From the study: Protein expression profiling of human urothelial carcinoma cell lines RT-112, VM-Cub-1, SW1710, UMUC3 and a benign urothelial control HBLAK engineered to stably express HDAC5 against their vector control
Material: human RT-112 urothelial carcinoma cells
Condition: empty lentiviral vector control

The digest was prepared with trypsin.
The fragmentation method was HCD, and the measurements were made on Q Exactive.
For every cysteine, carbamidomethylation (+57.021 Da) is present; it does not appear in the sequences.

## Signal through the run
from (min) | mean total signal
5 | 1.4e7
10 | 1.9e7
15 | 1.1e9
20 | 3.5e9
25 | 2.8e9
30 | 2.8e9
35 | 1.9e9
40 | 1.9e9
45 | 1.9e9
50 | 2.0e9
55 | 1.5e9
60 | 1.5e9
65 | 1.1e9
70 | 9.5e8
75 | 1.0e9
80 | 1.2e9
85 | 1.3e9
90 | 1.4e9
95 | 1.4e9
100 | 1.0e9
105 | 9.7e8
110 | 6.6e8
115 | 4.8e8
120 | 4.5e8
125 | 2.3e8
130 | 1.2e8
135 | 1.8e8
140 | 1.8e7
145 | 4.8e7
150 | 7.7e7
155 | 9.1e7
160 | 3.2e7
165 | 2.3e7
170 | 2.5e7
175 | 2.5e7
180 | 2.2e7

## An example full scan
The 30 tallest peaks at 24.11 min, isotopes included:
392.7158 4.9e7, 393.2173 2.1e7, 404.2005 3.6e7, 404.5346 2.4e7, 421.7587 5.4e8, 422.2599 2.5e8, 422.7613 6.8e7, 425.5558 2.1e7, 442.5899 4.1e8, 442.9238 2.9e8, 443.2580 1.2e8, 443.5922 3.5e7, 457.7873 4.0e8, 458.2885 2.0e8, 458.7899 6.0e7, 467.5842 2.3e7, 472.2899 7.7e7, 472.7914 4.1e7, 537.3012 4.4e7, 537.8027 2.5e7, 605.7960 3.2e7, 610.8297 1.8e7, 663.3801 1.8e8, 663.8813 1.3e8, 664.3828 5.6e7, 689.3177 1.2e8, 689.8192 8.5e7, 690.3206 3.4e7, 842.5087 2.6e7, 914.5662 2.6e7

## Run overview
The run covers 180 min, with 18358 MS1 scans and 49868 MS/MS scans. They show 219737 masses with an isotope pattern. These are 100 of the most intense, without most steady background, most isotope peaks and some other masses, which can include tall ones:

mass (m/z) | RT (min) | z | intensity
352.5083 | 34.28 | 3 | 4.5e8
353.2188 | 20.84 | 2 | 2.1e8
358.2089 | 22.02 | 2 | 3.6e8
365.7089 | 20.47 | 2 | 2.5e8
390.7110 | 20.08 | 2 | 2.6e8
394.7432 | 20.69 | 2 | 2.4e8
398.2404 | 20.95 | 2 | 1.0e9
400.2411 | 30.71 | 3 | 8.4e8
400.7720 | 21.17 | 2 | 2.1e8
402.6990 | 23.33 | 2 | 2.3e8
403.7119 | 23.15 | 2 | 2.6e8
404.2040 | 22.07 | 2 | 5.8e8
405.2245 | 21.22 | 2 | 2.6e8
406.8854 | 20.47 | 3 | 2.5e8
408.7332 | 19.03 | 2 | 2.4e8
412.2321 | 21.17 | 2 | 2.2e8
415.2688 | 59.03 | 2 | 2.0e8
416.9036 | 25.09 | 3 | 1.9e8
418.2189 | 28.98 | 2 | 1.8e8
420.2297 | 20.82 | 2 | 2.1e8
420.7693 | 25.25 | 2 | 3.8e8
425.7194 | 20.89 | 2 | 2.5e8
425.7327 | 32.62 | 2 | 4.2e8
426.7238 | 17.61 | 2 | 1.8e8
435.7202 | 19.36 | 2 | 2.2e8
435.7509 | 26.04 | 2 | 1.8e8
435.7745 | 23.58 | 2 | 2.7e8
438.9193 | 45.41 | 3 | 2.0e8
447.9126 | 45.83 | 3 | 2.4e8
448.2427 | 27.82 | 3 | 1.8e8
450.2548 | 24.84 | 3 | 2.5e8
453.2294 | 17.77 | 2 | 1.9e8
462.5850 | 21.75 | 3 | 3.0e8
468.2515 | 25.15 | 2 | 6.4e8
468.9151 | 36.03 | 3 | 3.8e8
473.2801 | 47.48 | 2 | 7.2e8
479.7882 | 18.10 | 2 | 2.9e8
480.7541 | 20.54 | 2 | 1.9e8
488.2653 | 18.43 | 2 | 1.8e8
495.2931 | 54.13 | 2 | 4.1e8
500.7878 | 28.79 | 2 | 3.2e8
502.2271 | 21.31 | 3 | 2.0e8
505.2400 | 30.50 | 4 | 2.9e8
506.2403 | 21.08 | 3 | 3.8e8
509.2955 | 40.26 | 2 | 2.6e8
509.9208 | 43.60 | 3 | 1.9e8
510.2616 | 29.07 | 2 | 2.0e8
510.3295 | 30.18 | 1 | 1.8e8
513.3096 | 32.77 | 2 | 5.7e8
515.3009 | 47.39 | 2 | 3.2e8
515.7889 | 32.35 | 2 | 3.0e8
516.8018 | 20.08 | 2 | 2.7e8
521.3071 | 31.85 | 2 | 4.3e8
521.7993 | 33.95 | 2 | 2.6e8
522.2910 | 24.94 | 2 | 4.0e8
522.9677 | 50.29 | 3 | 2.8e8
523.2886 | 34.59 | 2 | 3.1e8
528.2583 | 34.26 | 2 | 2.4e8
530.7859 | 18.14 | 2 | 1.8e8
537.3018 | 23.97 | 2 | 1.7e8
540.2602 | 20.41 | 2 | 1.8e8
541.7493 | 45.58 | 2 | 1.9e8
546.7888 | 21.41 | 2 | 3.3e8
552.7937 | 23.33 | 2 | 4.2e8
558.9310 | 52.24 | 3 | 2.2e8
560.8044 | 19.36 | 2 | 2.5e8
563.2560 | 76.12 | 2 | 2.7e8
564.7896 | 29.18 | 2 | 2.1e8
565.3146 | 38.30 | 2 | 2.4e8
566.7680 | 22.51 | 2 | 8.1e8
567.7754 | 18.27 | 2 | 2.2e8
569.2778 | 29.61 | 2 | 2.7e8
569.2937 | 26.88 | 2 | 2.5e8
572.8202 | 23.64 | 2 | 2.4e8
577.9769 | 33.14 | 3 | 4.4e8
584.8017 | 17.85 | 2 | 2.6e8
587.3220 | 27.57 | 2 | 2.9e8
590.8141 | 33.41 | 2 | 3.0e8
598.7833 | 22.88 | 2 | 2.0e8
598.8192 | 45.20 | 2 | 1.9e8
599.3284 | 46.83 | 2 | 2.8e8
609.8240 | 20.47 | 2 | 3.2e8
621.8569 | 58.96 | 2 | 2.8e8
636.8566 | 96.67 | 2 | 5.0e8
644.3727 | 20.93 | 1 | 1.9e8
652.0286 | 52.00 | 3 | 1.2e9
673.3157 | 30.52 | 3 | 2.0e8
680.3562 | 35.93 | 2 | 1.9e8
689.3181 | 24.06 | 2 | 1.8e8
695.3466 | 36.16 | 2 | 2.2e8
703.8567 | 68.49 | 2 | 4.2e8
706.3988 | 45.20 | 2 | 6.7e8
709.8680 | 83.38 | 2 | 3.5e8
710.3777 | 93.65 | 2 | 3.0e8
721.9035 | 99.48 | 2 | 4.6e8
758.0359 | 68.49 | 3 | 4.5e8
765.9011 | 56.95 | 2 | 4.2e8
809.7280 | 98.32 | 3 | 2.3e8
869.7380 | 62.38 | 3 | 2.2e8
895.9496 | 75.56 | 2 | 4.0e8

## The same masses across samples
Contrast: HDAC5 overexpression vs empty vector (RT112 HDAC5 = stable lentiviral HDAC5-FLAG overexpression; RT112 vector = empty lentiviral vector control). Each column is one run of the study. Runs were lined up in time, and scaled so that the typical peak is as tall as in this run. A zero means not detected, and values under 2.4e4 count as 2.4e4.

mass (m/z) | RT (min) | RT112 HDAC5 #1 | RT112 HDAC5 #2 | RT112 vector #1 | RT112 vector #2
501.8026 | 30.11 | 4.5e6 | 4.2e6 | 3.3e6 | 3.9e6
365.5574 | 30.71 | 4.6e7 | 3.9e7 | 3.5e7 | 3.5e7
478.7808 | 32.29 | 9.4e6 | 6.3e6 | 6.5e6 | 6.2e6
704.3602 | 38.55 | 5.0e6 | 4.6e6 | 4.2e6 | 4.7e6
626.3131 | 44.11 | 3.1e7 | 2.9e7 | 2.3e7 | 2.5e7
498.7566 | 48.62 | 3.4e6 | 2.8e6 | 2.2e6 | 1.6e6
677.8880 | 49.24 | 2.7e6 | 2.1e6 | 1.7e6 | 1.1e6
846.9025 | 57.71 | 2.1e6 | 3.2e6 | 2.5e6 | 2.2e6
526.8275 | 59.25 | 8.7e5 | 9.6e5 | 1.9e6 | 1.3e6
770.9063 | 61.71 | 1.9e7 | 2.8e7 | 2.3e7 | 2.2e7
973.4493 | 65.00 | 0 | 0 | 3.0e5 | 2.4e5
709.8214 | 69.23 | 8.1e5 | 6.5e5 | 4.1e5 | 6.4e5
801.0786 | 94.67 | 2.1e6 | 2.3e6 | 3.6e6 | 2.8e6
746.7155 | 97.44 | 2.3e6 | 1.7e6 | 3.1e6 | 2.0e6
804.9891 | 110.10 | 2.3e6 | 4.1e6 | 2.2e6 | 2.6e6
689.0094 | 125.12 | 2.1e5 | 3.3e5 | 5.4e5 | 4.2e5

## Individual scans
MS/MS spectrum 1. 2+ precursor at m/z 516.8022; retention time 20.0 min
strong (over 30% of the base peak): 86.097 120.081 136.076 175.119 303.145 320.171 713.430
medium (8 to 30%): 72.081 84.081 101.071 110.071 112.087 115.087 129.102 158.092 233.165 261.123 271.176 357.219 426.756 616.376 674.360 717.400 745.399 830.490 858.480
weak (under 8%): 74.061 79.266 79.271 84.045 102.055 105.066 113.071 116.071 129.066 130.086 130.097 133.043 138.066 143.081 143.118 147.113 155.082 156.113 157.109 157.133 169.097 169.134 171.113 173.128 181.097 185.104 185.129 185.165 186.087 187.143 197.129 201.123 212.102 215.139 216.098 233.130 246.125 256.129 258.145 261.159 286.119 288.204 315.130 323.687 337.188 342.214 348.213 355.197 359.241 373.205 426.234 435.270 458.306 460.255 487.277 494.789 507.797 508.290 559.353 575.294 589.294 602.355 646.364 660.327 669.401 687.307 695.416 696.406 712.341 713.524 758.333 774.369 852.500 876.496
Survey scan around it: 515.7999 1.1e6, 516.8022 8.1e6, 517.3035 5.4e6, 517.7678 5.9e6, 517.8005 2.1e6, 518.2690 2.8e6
Best hit: YRPGTVALR (prob. 99%)
Fragment ions:
ion	m/z
immonium V	72.081
immonium T	74.061
immonium L/I	86.097
immonium R-17	112.087
immonium Y	136.076
internal VA-28	143.118
internal PG	155.082
y1-18	157.109
internal AL-28	157.133
y1-17	158.092
internal VA	171.113
internal TV-28	173.128
y1	175.119
internal AL	185.129
internal TV	201.123
internal PGT	256.129
internal GTV	258.145
y2-17	271.176
y2	288.204
b2-17	303.145
b2	320.171
y3-17	342.214
y7-18^2	348.213
internal PGTV	355.197
y7^2	357.219
y3	359.241
b7^2	373.205
internal PGTVA	426.234
y8-17^2	426.756
y8^2	435.270
y4	458.306
prec-18^2	507.797
prec-17^2	508.290
y5	559.353
b5	575.294
y6	616.376
a6	646.364
b6	674.360
y7-18	695.416
y7-17	696.406
y7	713.430
a7	717.400
b7	745.399
a8	830.490
y8-17	852.500
b8	858.480

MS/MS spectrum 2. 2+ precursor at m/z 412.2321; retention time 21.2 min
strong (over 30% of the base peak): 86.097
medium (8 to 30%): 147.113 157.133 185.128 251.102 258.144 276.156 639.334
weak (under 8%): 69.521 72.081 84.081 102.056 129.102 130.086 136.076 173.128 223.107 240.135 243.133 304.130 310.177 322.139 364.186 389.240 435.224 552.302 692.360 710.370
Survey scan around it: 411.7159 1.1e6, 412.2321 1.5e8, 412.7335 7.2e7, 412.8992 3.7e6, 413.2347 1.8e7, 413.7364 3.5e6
Best hit: LASYLEK (prob. 99%)
Fragment ions:
ion	m/z
immonium K-17	84.081
immonium L/I	86.097
immonium E	102.056
y1-18	129.102
y1-17	130.086
immonium Y	136.076
y1	147.113
a2	157.133
b2	185.128
internal SY-28	223.107
internal LE	243.133
internal SY	251.102
y2-18	258.144
y2	276.156
internal ASY-18	304.130
internal ASY	322.139
internal SYL	364.186
y3	389.240
b4	435.224
y4	552.302
y5	639.334
y6-18	692.360
y6	710.370

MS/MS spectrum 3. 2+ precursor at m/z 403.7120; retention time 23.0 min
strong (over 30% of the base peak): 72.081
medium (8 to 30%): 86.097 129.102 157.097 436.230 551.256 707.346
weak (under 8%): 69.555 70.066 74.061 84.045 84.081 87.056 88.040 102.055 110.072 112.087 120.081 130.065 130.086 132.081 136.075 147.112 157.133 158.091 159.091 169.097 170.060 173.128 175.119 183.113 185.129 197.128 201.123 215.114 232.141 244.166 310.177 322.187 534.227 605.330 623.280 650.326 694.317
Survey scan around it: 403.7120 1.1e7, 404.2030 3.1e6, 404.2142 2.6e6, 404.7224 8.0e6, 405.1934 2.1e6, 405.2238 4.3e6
Best hit: VGVN[Deamidated]GFGR (prob. 99%)
Fragment ions:
ion	m/z
immonium V	72.081
immonium R-17	112.087
immonium F	120.081
a2	129.102
b2	157.097
y1-17	158.091
y1	175.119
y2-17	215.114
y2	232.141
y4	436.230
y5-17	534.227
y5	551.256
y6	650.326
y7	707.346

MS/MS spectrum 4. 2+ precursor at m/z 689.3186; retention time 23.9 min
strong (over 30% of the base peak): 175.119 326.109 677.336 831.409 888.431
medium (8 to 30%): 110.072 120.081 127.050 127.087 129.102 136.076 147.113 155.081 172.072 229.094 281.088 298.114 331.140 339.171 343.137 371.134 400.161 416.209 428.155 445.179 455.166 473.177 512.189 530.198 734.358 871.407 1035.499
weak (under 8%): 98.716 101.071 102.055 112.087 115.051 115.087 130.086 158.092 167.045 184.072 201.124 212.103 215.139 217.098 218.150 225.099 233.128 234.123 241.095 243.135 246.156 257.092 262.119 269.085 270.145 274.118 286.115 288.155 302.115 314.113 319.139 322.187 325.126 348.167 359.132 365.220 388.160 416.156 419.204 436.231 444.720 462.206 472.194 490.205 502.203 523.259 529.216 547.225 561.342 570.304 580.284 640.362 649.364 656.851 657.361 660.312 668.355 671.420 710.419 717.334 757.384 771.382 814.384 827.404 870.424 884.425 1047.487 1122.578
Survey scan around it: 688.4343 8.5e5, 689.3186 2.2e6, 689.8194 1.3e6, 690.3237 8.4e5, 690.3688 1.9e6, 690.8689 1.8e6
Best hit: GGGGNFGPGPGSNFR (prob. 99%)
Fragment ions:
ion	m/z
immonium R-17	112.087
b2	115.051
immonium F	120.081
internal GP-28	127.087
internal GP	155.081
y1-17	158.092
b3	172.072
y1	175.119
internal GPG	212.103
b4	229.094
internal NF-28	234.123
internal NF	262.119
internal GGGN	286.115
internal GNF	319.139
y2	322.187
b5-18	325.126
b5-17	326.109
b5	343.137
y8^2	416.209
y3-17	419.204
y3	436.231
y9^2	444.720
a6	462.206
b6-18	472.194
b6-17	473.177
b6	490.205
y4	523.259
b7-18	529.216
b7-17	530.198
b7	547.225
y5	580.284
y6-17	660.312
y6	677.336
y7-17	717.334
y7	734.358
y8-17	814.384
y8	831.409
y9-18	870.424
y9-17	871.407
y9	888.431
y10	1035.499

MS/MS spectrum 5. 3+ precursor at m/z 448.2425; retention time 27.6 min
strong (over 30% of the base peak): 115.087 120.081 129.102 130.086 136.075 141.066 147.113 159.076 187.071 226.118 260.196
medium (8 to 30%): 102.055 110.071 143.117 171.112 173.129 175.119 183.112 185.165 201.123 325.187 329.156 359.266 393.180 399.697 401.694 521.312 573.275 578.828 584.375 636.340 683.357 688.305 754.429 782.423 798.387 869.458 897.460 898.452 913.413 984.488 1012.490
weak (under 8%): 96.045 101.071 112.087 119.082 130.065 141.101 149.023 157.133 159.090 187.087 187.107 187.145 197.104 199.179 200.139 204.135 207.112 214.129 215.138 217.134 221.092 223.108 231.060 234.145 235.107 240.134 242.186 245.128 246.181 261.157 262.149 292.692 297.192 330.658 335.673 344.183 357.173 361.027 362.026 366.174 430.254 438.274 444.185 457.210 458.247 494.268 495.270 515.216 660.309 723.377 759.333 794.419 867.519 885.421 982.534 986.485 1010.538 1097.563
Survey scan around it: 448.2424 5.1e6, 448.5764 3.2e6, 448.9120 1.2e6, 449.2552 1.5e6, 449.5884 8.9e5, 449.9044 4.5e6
Best hit: ADDGRPFPQVIK (prob. 99%)
Fragment ions:
ion	m/z
immonium Q	101.071
immonium R-17	112.087
immonium F	120.081
y1-18	129.102
y1-17	130.086
y1	147.113
a2	159.076
b2	187.071
y2-18	242.186
y2	260.196
y5^2	292.692
internal PQV	325.187
internal DGR	329.156
y3	359.266
internal DDGR	444.185
internal GRPF	458.247
b5	515.216
y9^2	521.312
y10^2	578.828
y5	584.375
y11^2	636.340
b7	759.333

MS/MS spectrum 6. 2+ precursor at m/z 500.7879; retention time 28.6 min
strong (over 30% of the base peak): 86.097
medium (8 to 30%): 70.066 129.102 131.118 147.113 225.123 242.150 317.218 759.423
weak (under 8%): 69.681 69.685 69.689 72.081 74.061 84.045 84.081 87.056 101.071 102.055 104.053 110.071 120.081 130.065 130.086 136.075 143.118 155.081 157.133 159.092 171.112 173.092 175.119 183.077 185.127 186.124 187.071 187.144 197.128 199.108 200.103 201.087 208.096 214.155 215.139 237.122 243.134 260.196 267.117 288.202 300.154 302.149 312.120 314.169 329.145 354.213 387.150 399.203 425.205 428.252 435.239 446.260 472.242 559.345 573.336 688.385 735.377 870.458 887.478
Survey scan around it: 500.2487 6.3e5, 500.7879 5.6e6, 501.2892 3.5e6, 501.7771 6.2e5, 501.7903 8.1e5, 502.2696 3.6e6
Best hit: LQAEIEGLK (prob. 99%)
Fragment ions:
ion	m/z
immonium E-18	84.045
immonium K-17	84.081
immonium L/I	86.097
immonium Q	101.071
immonium E	102.055
y1-18	129.102
y1-17	130.086
internal GL-28	143.118
y1	147.113
internal GL	171.112
internal AE-28	173.092
internal AE-18	183.077
internal EG	187.071
internal QA	200.103
internal AE	201.087
a2	214.155
internal EI-28	215.139
b2-17	225.123
b2	242.150
internal EI	243.134
y2	260.196
internal IEG	300.154
internal AEI	314.169
y3	317.218
internal QAE	329.145
b4-17	425.205
y4-18	428.252
y8-18^2	435.239
y4	446.260
y5	559.345
y6	688.385
y7	759.423
y8-17	870.458
y8	887.478

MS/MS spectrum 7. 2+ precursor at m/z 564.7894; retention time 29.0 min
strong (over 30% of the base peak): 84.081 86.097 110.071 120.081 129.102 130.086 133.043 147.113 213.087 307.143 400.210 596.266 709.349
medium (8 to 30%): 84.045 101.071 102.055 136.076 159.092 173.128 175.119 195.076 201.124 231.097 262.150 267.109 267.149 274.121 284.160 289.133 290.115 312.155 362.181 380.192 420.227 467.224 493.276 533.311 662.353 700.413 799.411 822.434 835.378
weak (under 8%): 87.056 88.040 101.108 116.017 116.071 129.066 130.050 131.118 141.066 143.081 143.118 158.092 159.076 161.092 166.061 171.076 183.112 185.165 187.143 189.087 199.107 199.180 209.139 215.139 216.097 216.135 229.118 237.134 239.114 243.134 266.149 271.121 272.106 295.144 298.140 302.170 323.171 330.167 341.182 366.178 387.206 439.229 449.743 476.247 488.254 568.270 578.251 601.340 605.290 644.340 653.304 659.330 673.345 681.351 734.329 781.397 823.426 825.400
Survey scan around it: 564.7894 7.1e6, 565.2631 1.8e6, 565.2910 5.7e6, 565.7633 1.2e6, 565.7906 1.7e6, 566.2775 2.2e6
Best hit: [Acetyl]-STVHEILCK (prob. 99%)
Fragment ions:
ion	m/z
immonium E-18	84.045
immonium K-17	84.081
immonium L/I	86.097
immonium K	101.108
a1	102.055
immonium H	110.071
y1-18	129.102
b1	130.050
y1-17	130.086
immonium C(cam)	133.043
y1	147.113
internal TV-28	173.128
internal TV-18	183.112
internal TV	201.124
internal VH-28	209.139
b2-18	213.087
internal EI-28	215.139
b2	231.097
internal VH	237.134
internal HE-28	239.114
internal EI	243.134
internal HE	267.109
internal LC	274.121
y2-18	289.133
y2-17	290.115
a3	302.170
y2	307.143
b3-18	312.155
b3	330.167
internal HEI-18	362.181
internal VHE	366.178
internal HEI	380.192
internal ILC	387.206
y6^2	400.210
y3	420.227
a4	439.229
y7^2	449.743
b4	467.224
internal HEIL	493.276
y4	533.311
a5	568.270
b5-18	578.251
b5	596.266
y5-18	644.340
y5	662.353
a6	681.351
b6	709.349
y6-18	781.397
y6	799.411
b7	822.434

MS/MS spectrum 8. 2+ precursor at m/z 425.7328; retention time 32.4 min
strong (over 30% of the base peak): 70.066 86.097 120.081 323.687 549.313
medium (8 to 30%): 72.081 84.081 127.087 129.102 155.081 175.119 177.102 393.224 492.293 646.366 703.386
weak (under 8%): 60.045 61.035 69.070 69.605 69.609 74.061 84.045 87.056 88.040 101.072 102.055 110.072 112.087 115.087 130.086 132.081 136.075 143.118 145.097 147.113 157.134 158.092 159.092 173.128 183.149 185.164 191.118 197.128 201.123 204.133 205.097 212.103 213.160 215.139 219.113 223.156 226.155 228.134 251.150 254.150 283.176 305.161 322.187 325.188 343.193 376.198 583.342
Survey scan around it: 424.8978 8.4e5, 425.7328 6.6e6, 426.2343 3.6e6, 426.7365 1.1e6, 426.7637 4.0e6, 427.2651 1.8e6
Best hit: FGPGVAFR (prob. 99%)
Fragment ions:
ion	m/z
immonium P	70.066
immonium V	72.081
immonium R-17	112.087
immonium F	120.081
internal GP-28	127.087
internal GP	155.081
y1-17	158.092
y1	175.119
a2	177.102
internal AF-28	191.118
b2	205.097
internal GPG	212.103
internal AF	219.113
internal GVA	228.134
internal PGV	254.150
y2-17	305.161
y2	322.187
y6^2	323.687
internal PGVA	325.188
y3-17	376.198
y3	393.224
y4	492.293
y5	549.313
y6	646.366
y7	703.386

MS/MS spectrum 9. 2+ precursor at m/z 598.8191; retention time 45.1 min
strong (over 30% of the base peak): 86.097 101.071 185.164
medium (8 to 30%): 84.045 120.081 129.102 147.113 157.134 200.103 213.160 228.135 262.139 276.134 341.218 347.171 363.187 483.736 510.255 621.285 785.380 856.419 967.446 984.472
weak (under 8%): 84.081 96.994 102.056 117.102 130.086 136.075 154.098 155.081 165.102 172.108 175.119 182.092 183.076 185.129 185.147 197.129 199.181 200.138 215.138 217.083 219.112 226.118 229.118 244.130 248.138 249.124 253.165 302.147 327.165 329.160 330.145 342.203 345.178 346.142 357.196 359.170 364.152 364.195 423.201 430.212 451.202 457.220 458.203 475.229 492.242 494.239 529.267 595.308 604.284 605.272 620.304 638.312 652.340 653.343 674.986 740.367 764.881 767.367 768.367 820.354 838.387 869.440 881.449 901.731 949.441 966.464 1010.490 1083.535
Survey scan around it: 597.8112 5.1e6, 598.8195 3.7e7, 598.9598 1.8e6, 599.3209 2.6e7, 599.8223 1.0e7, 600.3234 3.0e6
Best hit: LVQAFQFTDK (prob. 99%)
Fragment ions:
ion	m/z
immonium Q-17	84.045
immonium K-17	84.081
immonium L/I	86.097
immonium Q	101.071
immonium F	120.081
y1-18	129.102
y1-17	130.086
y1	147.113
internal QA-28	172.108
a2	185.164
internal QA	200.103
internal VQ-28	200.138
b2	213.160
internal TD	217.083
internal AF	219.112
internal VQ	228.135
y2-18	244.130
internal FQ-28	248.138
internal FT	249.124
y2	262.139
internal FQ	276.134
b3	341.218
y3-18	345.178
internal FTD-18	346.142
internal QAF	347.171
y3	363.187
internal FTD	364.152
internal FQF	423.201
internal QAFQ	475.229
y8-18^2	483.736
y4-18	492.242
internal AFQF	494.239
y4	510.255
y5-18	620.304
y5-17	621.285
y5	638.312
y6-18	767.367
y6	785.380
y7	856.419
y8-18	966.464
y8-17	967.446
y8	984.472
y9	1083.535

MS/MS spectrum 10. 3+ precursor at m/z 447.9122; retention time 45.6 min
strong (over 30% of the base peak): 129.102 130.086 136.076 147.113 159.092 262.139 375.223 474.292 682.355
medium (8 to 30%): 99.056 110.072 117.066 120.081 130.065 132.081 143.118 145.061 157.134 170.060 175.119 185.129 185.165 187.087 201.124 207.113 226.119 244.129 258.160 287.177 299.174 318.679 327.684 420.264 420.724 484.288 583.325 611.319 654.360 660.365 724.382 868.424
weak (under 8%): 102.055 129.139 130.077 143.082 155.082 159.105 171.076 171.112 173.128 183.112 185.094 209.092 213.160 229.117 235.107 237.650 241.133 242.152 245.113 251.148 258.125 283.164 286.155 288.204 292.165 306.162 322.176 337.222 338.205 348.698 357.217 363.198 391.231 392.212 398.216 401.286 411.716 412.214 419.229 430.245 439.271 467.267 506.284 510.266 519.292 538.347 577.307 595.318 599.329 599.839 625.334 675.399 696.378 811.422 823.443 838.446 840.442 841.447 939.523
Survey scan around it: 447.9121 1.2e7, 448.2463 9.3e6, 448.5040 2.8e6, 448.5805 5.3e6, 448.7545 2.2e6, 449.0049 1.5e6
Best hit: GSFK[Dimethyl]YAWVLDK (prob. 85%); else none of these (prob. 15%)
Fragment ions:
ion	m/z
a2	117.066
immonium F	120.081
y1-18	129.102
y1-17	130.086
immonium Y	136.076
b2	145.061
y1	147.113
immonium W	159.092
internal VL-28	185.165
internal LD-28	201.124
internal SF-28	207.113
internal VL	213.160
internal LD	229.117
internal SF	235.107
y4^2	237.650
y2-18	244.129
y2-17	245.113
internal AW	258.125
internal WV-28	258.160
y2	262.139
internal WV	286.155
b5^2	306.162
y5-17^2	322.176
y3-18	357.217
y3	375.223
internal SFK[Dimethyl]	391.231
b4-18	430.245
internal FK[Dimethyl]Y	467.267
y4	474.292
a5	583.325
y9^2	599.329
b5	611.319
a6	654.360
y5	660.365
b6	682.355
a7	840.442
b7	868.424

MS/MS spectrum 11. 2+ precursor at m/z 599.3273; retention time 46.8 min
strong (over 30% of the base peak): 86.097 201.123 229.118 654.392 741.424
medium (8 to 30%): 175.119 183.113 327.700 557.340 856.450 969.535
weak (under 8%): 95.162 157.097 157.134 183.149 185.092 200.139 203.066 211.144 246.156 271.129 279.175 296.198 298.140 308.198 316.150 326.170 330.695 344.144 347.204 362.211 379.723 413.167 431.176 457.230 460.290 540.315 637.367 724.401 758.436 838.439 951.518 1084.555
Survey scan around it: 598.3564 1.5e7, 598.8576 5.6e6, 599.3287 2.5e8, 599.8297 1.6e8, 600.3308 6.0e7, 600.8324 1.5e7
Best hit: LDIDSPPITAR (prob. 99%)
Fragment ions:
ion	m/z
immonium L/I	86.097
internal SP-28	157.097
y1	175.119
internal PI-28	183.149
internal SP	185.092
a2	201.123
internal DS	203.066
internal PI	211.144
b2	229.118
y2	246.156
y5^2	279.175
internal IDS-18	298.140
internal PPI	308.198
internal IDS	316.150
y6^2	327.700
internal DID	344.144
y3	347.204
y7-18^2	362.211
internal DIDS	431.176
b4	457.230
y4	460.290
y5-17	540.315
y5	557.340
y6-17	637.367
y6	654.392
y7-17	724.401
y7	741.424
y8-18	838.439
y8	856.450
y9-18	951.518
y9	969.535
y10	1084.555

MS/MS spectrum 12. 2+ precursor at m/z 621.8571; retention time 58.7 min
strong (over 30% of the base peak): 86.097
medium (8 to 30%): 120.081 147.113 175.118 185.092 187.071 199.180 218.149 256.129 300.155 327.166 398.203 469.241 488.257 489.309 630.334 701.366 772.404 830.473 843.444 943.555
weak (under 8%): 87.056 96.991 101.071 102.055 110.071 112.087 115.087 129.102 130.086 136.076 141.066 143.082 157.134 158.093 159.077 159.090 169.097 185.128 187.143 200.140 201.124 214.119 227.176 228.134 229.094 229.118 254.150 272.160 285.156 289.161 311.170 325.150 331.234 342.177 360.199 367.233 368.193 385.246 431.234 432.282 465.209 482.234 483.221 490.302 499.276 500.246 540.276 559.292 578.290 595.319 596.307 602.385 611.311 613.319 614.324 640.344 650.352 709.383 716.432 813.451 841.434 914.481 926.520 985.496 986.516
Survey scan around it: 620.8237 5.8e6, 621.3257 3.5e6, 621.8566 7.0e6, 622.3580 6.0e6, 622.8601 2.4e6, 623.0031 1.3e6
Best hit: ADLINNLGTIAK (prob. 99%)
Fragment ions:
ion	m/z
immonium L/I	86.097
immonium N	87.056
y1-18	129.102
y1-17	130.086
y1	147.113
internal IA-28	157.134
a2	159.077
internal IA	185.128
b2	187.071
internal LI-28	199.180
y2-18	200.140
y2-17	201.124
y2	218.149
internal LI	227.176
internal IN	228.134
internal NN	229.094
internal DL	229.118
a3	272.160
internal NLG	285.156
b3	300.155
y3	331.234
internal INN	342.177
internal LGTI	385.246
y4	432.282
y6	602.385
y7	716.432
y8-17	813.451
y8	830.473
y9	943.555

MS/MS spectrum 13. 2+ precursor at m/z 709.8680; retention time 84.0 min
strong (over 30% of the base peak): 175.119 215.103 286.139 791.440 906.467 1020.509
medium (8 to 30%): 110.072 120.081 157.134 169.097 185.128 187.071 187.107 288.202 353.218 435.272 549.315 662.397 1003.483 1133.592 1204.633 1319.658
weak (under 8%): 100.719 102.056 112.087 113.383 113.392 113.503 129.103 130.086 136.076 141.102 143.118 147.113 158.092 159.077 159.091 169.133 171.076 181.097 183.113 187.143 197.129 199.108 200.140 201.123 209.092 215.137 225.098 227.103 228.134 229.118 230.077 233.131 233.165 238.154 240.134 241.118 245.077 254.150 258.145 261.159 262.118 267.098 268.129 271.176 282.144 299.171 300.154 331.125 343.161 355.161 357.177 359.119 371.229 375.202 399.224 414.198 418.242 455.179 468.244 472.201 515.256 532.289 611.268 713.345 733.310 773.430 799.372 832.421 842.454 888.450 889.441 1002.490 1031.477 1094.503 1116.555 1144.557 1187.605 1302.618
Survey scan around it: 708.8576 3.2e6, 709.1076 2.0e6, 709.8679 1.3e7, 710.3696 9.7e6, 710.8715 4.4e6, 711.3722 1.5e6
Best hit: VDALNDEINFLR (prob. 99%)
Fragment ions:
ion	m/z
immonium E	102.056
immonium R-17	112.087
immonium F	120.081
internal AL-28	157.134
y1-17	158.092
internal DA-28	159.077
y1	175.119
internal AL	185.128
internal DA	187.071
a2	187.107
internal LN-28	200.140
b2	215.103
internal LN	228.134
internal ND	230.077
internal FL-28	233.165
internal DE	245.077
a3	258.145
internal FL	261.159
internal NF	262.118
b3-18	268.129
y2-17	271.176
b3	286.139
y2	288.202
internal ALN	299.171
internal DAL	300.154
internal LND	343.161
internal EIN	357.177
internal NDE	359.119
a4	371.229
internal INF	375.202
b4	399.224
internal DALN	414.198
y3-17	418.242
y3	435.272
internal LNDE	472.201
y4-17	532.289
y4	549.315
b6-17	611.268
y5	662.397
y6-18	773.430
y6	791.440
y7-18	888.450
y7-17	889.441
y7	906.467
y8-17	1003.483
y8	1020.509
y9	1133.592
y10-17	1187.605
y10	1204.633
y11	1319.658

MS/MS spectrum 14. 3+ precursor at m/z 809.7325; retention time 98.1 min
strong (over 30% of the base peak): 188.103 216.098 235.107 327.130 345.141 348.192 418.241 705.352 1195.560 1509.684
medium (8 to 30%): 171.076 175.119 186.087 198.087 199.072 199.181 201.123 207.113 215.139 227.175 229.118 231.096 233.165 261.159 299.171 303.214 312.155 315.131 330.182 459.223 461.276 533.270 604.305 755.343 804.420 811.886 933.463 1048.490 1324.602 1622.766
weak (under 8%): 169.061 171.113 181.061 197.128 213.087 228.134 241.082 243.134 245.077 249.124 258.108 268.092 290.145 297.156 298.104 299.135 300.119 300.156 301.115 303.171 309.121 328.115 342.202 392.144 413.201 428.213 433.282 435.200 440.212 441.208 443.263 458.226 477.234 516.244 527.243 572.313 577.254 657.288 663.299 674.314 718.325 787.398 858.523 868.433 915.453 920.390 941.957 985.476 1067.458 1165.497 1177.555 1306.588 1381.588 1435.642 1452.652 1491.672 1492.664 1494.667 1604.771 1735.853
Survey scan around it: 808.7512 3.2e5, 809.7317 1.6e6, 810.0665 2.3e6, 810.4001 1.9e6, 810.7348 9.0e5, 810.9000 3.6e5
Best hit: NTEISFILGQEFDEVTADDRK (prob. 90%)
Fragment ions:
ion	m/z
internal LG	171.113
internal GQ	186.087
a2	188.103
b2-18	198.087
b2-17	199.072
internal IL-28	199.181
internal IS	201.123
internal SF-28	207.113
internal TE-18	213.087
internal EI-28	215.139
b2	216.098
internal IL	227.175
internal EV	229.118
internal TE	231.096
internal FI-28	233.165
internal SF	235.107
internal EI	243.134
internal DE	245.077
internal QE	258.108
internal FI	261.159
internal LGQ	299.171
y2	303.214
internal GQE	315.131
b3-18	327.130
b3-17	328.115
internal ISF-18	330.182
b3	345.141
internal ISF	348.192
internal EFD	392.144
y3	418.241
internal LGQE	428.213
b4-18	440.212
b4	458.226
internal ISFI	461.276
internal EISF	477.234
y4-17	516.244
b5-18	527.243
y4	533.270
y5	604.305
b6-18	674.314
y6	705.352
y12-17^2	718.325
y13^2	755.343
b7-18	787.398
y7	804.420
y14^2	811.886
y15^2	868.433
y8-18	915.453
y8	933.463
y16^2	941.957
y17^2	985.476
y9	1048.490
y10-18	1177.555
y10	1195.560
y11-18	1306.588
y11	1324.602
y12-17	1435.642
y12	1452.652
y13-18	1491.672
y13-17	1492.664
y13	1509.684
y14	1622.766
y15	1735.853

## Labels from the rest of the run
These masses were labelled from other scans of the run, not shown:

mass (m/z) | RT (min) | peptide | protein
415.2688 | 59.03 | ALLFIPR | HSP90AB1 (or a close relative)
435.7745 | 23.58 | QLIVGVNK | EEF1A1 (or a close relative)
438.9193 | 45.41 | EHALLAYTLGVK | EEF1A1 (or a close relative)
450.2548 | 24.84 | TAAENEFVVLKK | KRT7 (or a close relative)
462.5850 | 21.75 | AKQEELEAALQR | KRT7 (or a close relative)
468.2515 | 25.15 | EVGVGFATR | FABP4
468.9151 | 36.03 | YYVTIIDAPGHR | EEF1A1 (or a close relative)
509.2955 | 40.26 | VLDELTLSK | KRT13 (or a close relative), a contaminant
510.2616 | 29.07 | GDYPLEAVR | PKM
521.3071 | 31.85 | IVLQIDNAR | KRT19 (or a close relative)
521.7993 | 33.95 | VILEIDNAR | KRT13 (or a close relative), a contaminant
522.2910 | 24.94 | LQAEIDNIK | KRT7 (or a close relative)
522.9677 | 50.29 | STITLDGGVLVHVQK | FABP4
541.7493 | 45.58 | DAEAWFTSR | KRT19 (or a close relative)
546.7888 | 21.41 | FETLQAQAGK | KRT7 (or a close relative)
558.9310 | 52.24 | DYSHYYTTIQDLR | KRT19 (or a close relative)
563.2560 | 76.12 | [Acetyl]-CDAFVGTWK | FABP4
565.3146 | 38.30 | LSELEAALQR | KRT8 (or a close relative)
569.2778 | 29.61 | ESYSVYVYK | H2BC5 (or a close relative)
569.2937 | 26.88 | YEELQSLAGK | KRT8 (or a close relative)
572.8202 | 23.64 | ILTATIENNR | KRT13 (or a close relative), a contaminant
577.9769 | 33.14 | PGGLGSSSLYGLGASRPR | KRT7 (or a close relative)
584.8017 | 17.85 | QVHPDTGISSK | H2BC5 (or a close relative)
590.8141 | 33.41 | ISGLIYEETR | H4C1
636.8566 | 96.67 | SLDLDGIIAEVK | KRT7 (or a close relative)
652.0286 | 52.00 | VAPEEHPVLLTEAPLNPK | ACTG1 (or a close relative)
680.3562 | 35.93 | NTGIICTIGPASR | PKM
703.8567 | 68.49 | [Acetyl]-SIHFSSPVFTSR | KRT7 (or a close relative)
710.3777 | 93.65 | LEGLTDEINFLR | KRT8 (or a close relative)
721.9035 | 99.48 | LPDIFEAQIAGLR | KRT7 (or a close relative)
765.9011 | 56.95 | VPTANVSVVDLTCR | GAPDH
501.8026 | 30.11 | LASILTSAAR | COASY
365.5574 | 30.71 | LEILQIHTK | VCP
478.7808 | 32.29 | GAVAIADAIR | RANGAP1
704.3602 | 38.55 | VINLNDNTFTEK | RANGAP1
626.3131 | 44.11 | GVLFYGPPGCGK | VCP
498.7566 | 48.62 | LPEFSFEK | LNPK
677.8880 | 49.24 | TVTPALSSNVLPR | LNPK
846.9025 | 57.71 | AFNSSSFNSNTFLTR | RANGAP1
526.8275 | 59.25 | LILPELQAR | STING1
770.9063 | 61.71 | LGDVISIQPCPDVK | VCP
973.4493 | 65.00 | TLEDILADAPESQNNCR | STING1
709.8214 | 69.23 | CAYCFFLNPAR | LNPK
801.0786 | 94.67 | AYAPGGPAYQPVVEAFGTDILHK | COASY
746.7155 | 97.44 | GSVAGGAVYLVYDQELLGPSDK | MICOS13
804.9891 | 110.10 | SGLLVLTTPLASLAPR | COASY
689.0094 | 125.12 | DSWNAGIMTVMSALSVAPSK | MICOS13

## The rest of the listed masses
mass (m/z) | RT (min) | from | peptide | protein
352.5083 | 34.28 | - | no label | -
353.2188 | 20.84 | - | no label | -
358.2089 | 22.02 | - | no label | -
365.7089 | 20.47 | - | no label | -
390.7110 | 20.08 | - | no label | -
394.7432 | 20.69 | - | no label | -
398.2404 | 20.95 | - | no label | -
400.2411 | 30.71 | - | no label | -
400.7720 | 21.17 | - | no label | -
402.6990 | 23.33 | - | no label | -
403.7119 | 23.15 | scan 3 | VGVN[Deamidated]GFGR | GAPDH
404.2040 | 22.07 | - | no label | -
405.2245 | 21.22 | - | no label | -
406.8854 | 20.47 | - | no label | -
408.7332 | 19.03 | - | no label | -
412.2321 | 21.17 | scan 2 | LASYLEK | KRT13 (or a close relative), a contaminant
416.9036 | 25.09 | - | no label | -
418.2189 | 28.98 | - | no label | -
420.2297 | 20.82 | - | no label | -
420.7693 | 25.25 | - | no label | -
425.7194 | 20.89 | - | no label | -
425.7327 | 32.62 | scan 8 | FGPGVAFR | KRT19 (or a close relative)
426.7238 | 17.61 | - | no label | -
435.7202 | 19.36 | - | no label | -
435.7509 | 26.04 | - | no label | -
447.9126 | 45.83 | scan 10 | GSFK[Dimethyl]YAWVLDK | EEF1A1 (or a close relative)
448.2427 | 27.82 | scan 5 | ADDGRPFPQVIK | ALDOA
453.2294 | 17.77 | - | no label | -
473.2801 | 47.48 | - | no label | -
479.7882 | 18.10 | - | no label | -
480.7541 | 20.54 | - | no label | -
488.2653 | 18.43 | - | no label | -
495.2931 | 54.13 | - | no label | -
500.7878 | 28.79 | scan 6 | LQAEIEGLK | KRT8 (or a close relative)
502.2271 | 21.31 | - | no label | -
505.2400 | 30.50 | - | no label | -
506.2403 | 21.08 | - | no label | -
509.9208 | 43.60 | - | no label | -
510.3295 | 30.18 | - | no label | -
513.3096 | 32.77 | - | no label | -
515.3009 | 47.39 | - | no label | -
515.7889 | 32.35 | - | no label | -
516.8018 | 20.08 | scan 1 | YRPGTVALR | H3-3A (or a close relative)
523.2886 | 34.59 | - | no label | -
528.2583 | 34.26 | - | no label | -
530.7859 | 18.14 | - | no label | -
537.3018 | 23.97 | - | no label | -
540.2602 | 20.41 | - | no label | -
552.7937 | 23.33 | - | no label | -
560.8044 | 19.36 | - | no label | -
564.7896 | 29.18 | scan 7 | [Acetyl]-STVHEILCK | ANXA2 (or a close relative)
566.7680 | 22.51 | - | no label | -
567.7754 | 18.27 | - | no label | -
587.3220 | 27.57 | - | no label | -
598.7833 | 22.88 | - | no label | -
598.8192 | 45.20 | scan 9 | LVQAFQFTDK | PRDX1
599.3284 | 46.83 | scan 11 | LDIDSPPITAR | PKM
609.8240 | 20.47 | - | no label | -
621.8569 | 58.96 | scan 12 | ADLINNLGTIAK | HSP90AB1 (or a close relative)
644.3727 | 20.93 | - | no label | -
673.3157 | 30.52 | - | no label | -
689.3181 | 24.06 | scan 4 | GGGGNFGPGPGSNFR | HNRNPA2B1
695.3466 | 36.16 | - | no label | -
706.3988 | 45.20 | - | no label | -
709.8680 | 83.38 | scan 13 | VDALNDEINFLR | KRT7 (or a close relative)
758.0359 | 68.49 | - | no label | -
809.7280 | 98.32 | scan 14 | NTEISFILGQEFDEVTADDRK | FABP4
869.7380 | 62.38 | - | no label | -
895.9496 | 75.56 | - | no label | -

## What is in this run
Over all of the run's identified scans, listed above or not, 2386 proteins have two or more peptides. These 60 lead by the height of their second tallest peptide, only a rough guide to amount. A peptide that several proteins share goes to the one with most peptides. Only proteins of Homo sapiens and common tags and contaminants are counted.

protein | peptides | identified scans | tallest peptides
Actin, cytoplasmic 2 (ACTG1, P63261) | 28 | 92 | 1.2e9 8.4e8 2.0e8
Keratin, type II cytoskeletal 7 (KRT7, P08729) | 40 | 104 | 7.9e8 5.0e8 4.6e8
Keratin, type I cytoskeletal 19 (KRT19, P08727) | 33 | 68 | 4.3e8 4.2e8 2.2e8
Elongation factor 1-alpha 1 (EEF1A1, P68104) (or a close relative) | 22 | 50 | 4.6e8 4.0e8 3.8e8
Histone H2A type 1-D (H2AC7, P20671) (or a close relative) | 4 | 13 | 6.8e8 3.1e8 1.5e8
Keratin, type II cytoskeletal 8 (KRT8, P05787) | 25 | 53 | 3.2e8 3.0e8 2.5e8
Histone H4 (H4C1, P62805) | 9 | 37 | 4.1e8 3.0e8 5.4e7
Pyruvate kinase PKM (PKM, P14618) | 40 | 105 | 3.8e8 2.8e8 2.0e8
Fatty acid-binding protein, adipocyte (FABP4, P15090) | 17 | 48 | 6.4e8 2.8e8 2.7e8
Histone H2B type 1-D (H2BC5, P58876) (or a close relative) | 7 | 26 | 1.1e9 2.7e8 2.6e8
Histone H3.3 (H3-3A, P84243) | 4 | 5 | 4.5e8 2.7e8 1.7e7
Glyceraldehyde-3-phosphate dehydrogenase (GAPDH, P04406) | 22 | 64 | 4.2e8 2.6e8 1.7e8
Keratin, type I cytoskeletal 13 (KRT13, P13646), a common contaminant | 22 | 37 | 2.6e8 2.6e8 2.4e8
Heat shock protein HSP 90-beta (HSP90AB1, P08238) | 46 | 91 | 2.8e8 2.0e8 2.0e8
Tubulin alpha-1B chain (TUBA1B, P68363) (or a close relative) | 20 | 62 | 1.6e8 1.5e8 9.4e7
ADP/ATP translocase 2 (SLC25A5, P05141) | 18 | 34 | 1.5e8 1.5e8 1.3e8
Peroxiredoxin-1 (PRDX1, Q06830) | 13 | 19 | 1.9e8 1.5e8 1.4e8
Annexin A2 (ANXA2, P07355) | 26 | 55 | 2.1e8 1.4e8 1.2e8
Heterogeneous nuclear ribonucleoproteins A2/B1 (HNRNPA2B1, P22626) | 24 | 50 | 1.8e8 1.4e8 9.7e7
Fructose-bisphosphate aldolase A (ALDOA, P04075) | 22 | 44 | 1.8e8 1.4e8 1.2e8
60 kDa heat shock protein, mitochondrial (HSPD1, P10809) | 37 | 70 | 1.3e8 1.3e8 1.1e8
Heat shock cognate 71 kDa protein (HSPA8, P11142) | 24 | 49 | 1.4e8 1.2e8 1.1e8
L-lactate dehydrogenase A chain (LDHA, P00338) | 15 | 22 | 1.2e8 1.1e8 1.0e8
Peptidyl-prolyl cis-trans isomerase A (PPIA, P62937) | 10 | 35 | 1.6e8 1.0e8 8.8e7
Heterogeneous nuclear ribonucleoproteins C1/C2 (HNRNPC, P07910) | 11 | 21 | 1.1e8 1.0e8 6.2e7
ATP synthase F(1) complex subunit alpha, mitochondrial (ATP5F1A, P25705) | 25 | 39 | 1.3e8 8.8e7 6.6e7
Nucleolin (NCL, P19338) | 20 | 28 | 1.0e8 8.6e7 8.2e7
Non-selective voltage-gated ion channel VDAC1 (VDAC1, P21796) | 18 | 30 | 1.4e8 8.2e7 6.7e7
Alpha-enolase (ENO1, P06733) | 26 | 43 | 8.7e7 8.1e7 7.3e7
14-3-3 protein zeta/delta (YWHAZ, P63104) | 14 | 20 | 2.7e8 7.7e7 6.1e7
Elongation factor 2 (EEF2, P13639) | 33 | 57 | 8.0e7 7.5e7 5.5e7
Tubulin beta chain (TUBB, P07437) | 19 | 36 | 1.1e8 7.5e7 7.2e7
Heterogeneous nuclear ribonucleoprotein K (HNRNPK, P61978) | 17 | 37 | 1.1e8 7.4e7 5.9e7
Transketolase (TKT, P29401) | 22 | 32 | 8.6e7 7.3e7 4.7e7
Heterogeneous nuclear ribonucleoprotein A1 (HNRNPA1, P09651) (or a close relative) | 18 | 33 | 8.5e7 6.9e7 6.3e7
Malate dehydrogenase, mitochondrial (MDH2, P40926) | 16 | 25 | 7.6e7 6.8e7 6.5e7
Endoplasmic reticulum chaperone BiP (HSPA5, P11021) | 27 | 43 | 9.6e7 6.7e7 5.7e7
L-lactate dehydrogenase B chain (LDHB, P07195) | 13 | 31 | 8.3e7 6.7e7 6.0e7
Heat shock protein HSP 90-alpha (HSP90AA1, P07900) | 27 | 41 | 1.5e8 6.6e7 5.5e7
Protein disulfide-isomerase A3 (PDIA3, P30101) | 29 | 38 | 6.7e7 6.4e7 5.5e7
Heat shock protein beta-1 (HSPB1, P04792) | 17 | 30 | 1.2e8 6.4e7 3.0e7
Cofilin-1 (CFL1, P23528) | 11 | 18 | 6.2e7 6.1e7 4.9e7
Alpha-actinin-4 (ACTN4, O43707) | 46 | 68 | 6.6e7 6.0e7 3.8e7
Prelamin-A/C (LMNA, P02545) | 26 | 38 | 1.1e8 5.9e7 5.5e7
Nucleoside diphosphate kinase B (NME2, P22392) | 11 | 17 | 7.1e7 5.9e7 5.4e7
Stress-70 protein, mitochondrial (HSPA9, P38646) | 25 | 46 | 7.1e7 5.8e7 4.8e7
Keratin, type I cytoskeletal 17 (KRT17, Q04695), a common contaminant | 19 | 25 | 1.3e8 5.5e7 3.9e7
Glutathione S-transferase P (GSTP1, P09211) | 12 | 20 | 5.5e7 5.2e7 4.9e7
Non-selective voltage-gated ion channel VDAC2 (VDAC2, P45880) | 13 | 19 | 6.6e7 5.2e7 4.1e7
Small ribosomal subunit protein uS2 (RPSA, P08865) | 11 | 15 | 7.1e7 5.2e7 4.0e7
Fatty acid synthase (FASN, P49327) | 90 | 141 | 5.7e7 5.1e7 5.1e7
Myosin-9 (MYH9, P35579) | 78 | 103 | 6.5e7 5.1e7 3.9e7
Phosphoglycerate kinase 1 (PGK1, P00558) | 15 | 29 | 6.3e7 5.0e7 4.8e7
Keratin, type I cytoskeletal 18 (KRT18, P05783) | 18 | 23 | 1.1e8 5.0e7 4.8e7
Calreticulin (CALR, P27797) | 15 | 20 | 5.5e7 5.0e7 2.7e7
Endoplasmin (HSP90B1, P14625) | 30 | 42 | 6.7e7 4.9e7 3.5e7
ATP synthase F(1) complex subunit beta, mitochondrial (ATP5F1B, P06576) | 19 | 38 | 5.7e7 4.9e7 4.8e7
Ubiquitin-ribosomal protein eS31 fusion protein (RPS27A, P62979) | 6 | 12 | 1.4e8 4.9e7 1.6e7
Heterogeneous nuclear ribonucleoprotein D0 (HNRNPD, Q14103) | 8 | 16 | 6.0e7 4.8e7 3.1e7
10 kDa heat shock protein, mitochondrial (HSPE1, P61604) | 6 | 10 | 5.7e7 4.8e7 3.3e7

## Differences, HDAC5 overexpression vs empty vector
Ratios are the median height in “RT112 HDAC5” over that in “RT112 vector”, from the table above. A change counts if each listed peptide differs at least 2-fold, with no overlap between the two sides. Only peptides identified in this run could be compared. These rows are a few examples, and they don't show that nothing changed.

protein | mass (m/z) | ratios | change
Endoplasmic reticulum junction formation protein lunapark (LNPK, Q9C0E8) | 498.7566, 677.8880, 709.8214 | 1.6, 1.7, 1.4 | not clearly different
Transitional endoplasmic reticulum ATPase (VCP, P55072) | 365.5574, 626.3131, 770.9063 | 1.2, 1.2, 1 | not clearly different
Bifunctional coenzyme A synthase (COASY, Q13057) | 801.0786, 501.8026, 804.9891 | 0.69, 1.2, 1.3 | not clearly different
Ran GTPase-activating protein 1 (RANGAP1, P46060) | 478.7808, 704.3602, 846.9025 | 1.2, 1.1, 1.1 | not clearly different
MICOS complex subunit MIC13 (MICOS13, Q5XKP0) | 746.7155, 689.0094 | 0.78, 0.56 | not clearly different
Stimulator of interferon genes protein (STING1, Q86WV6) | 526.8275, 973.4493 | 0.57, under 0.089 | not clearly different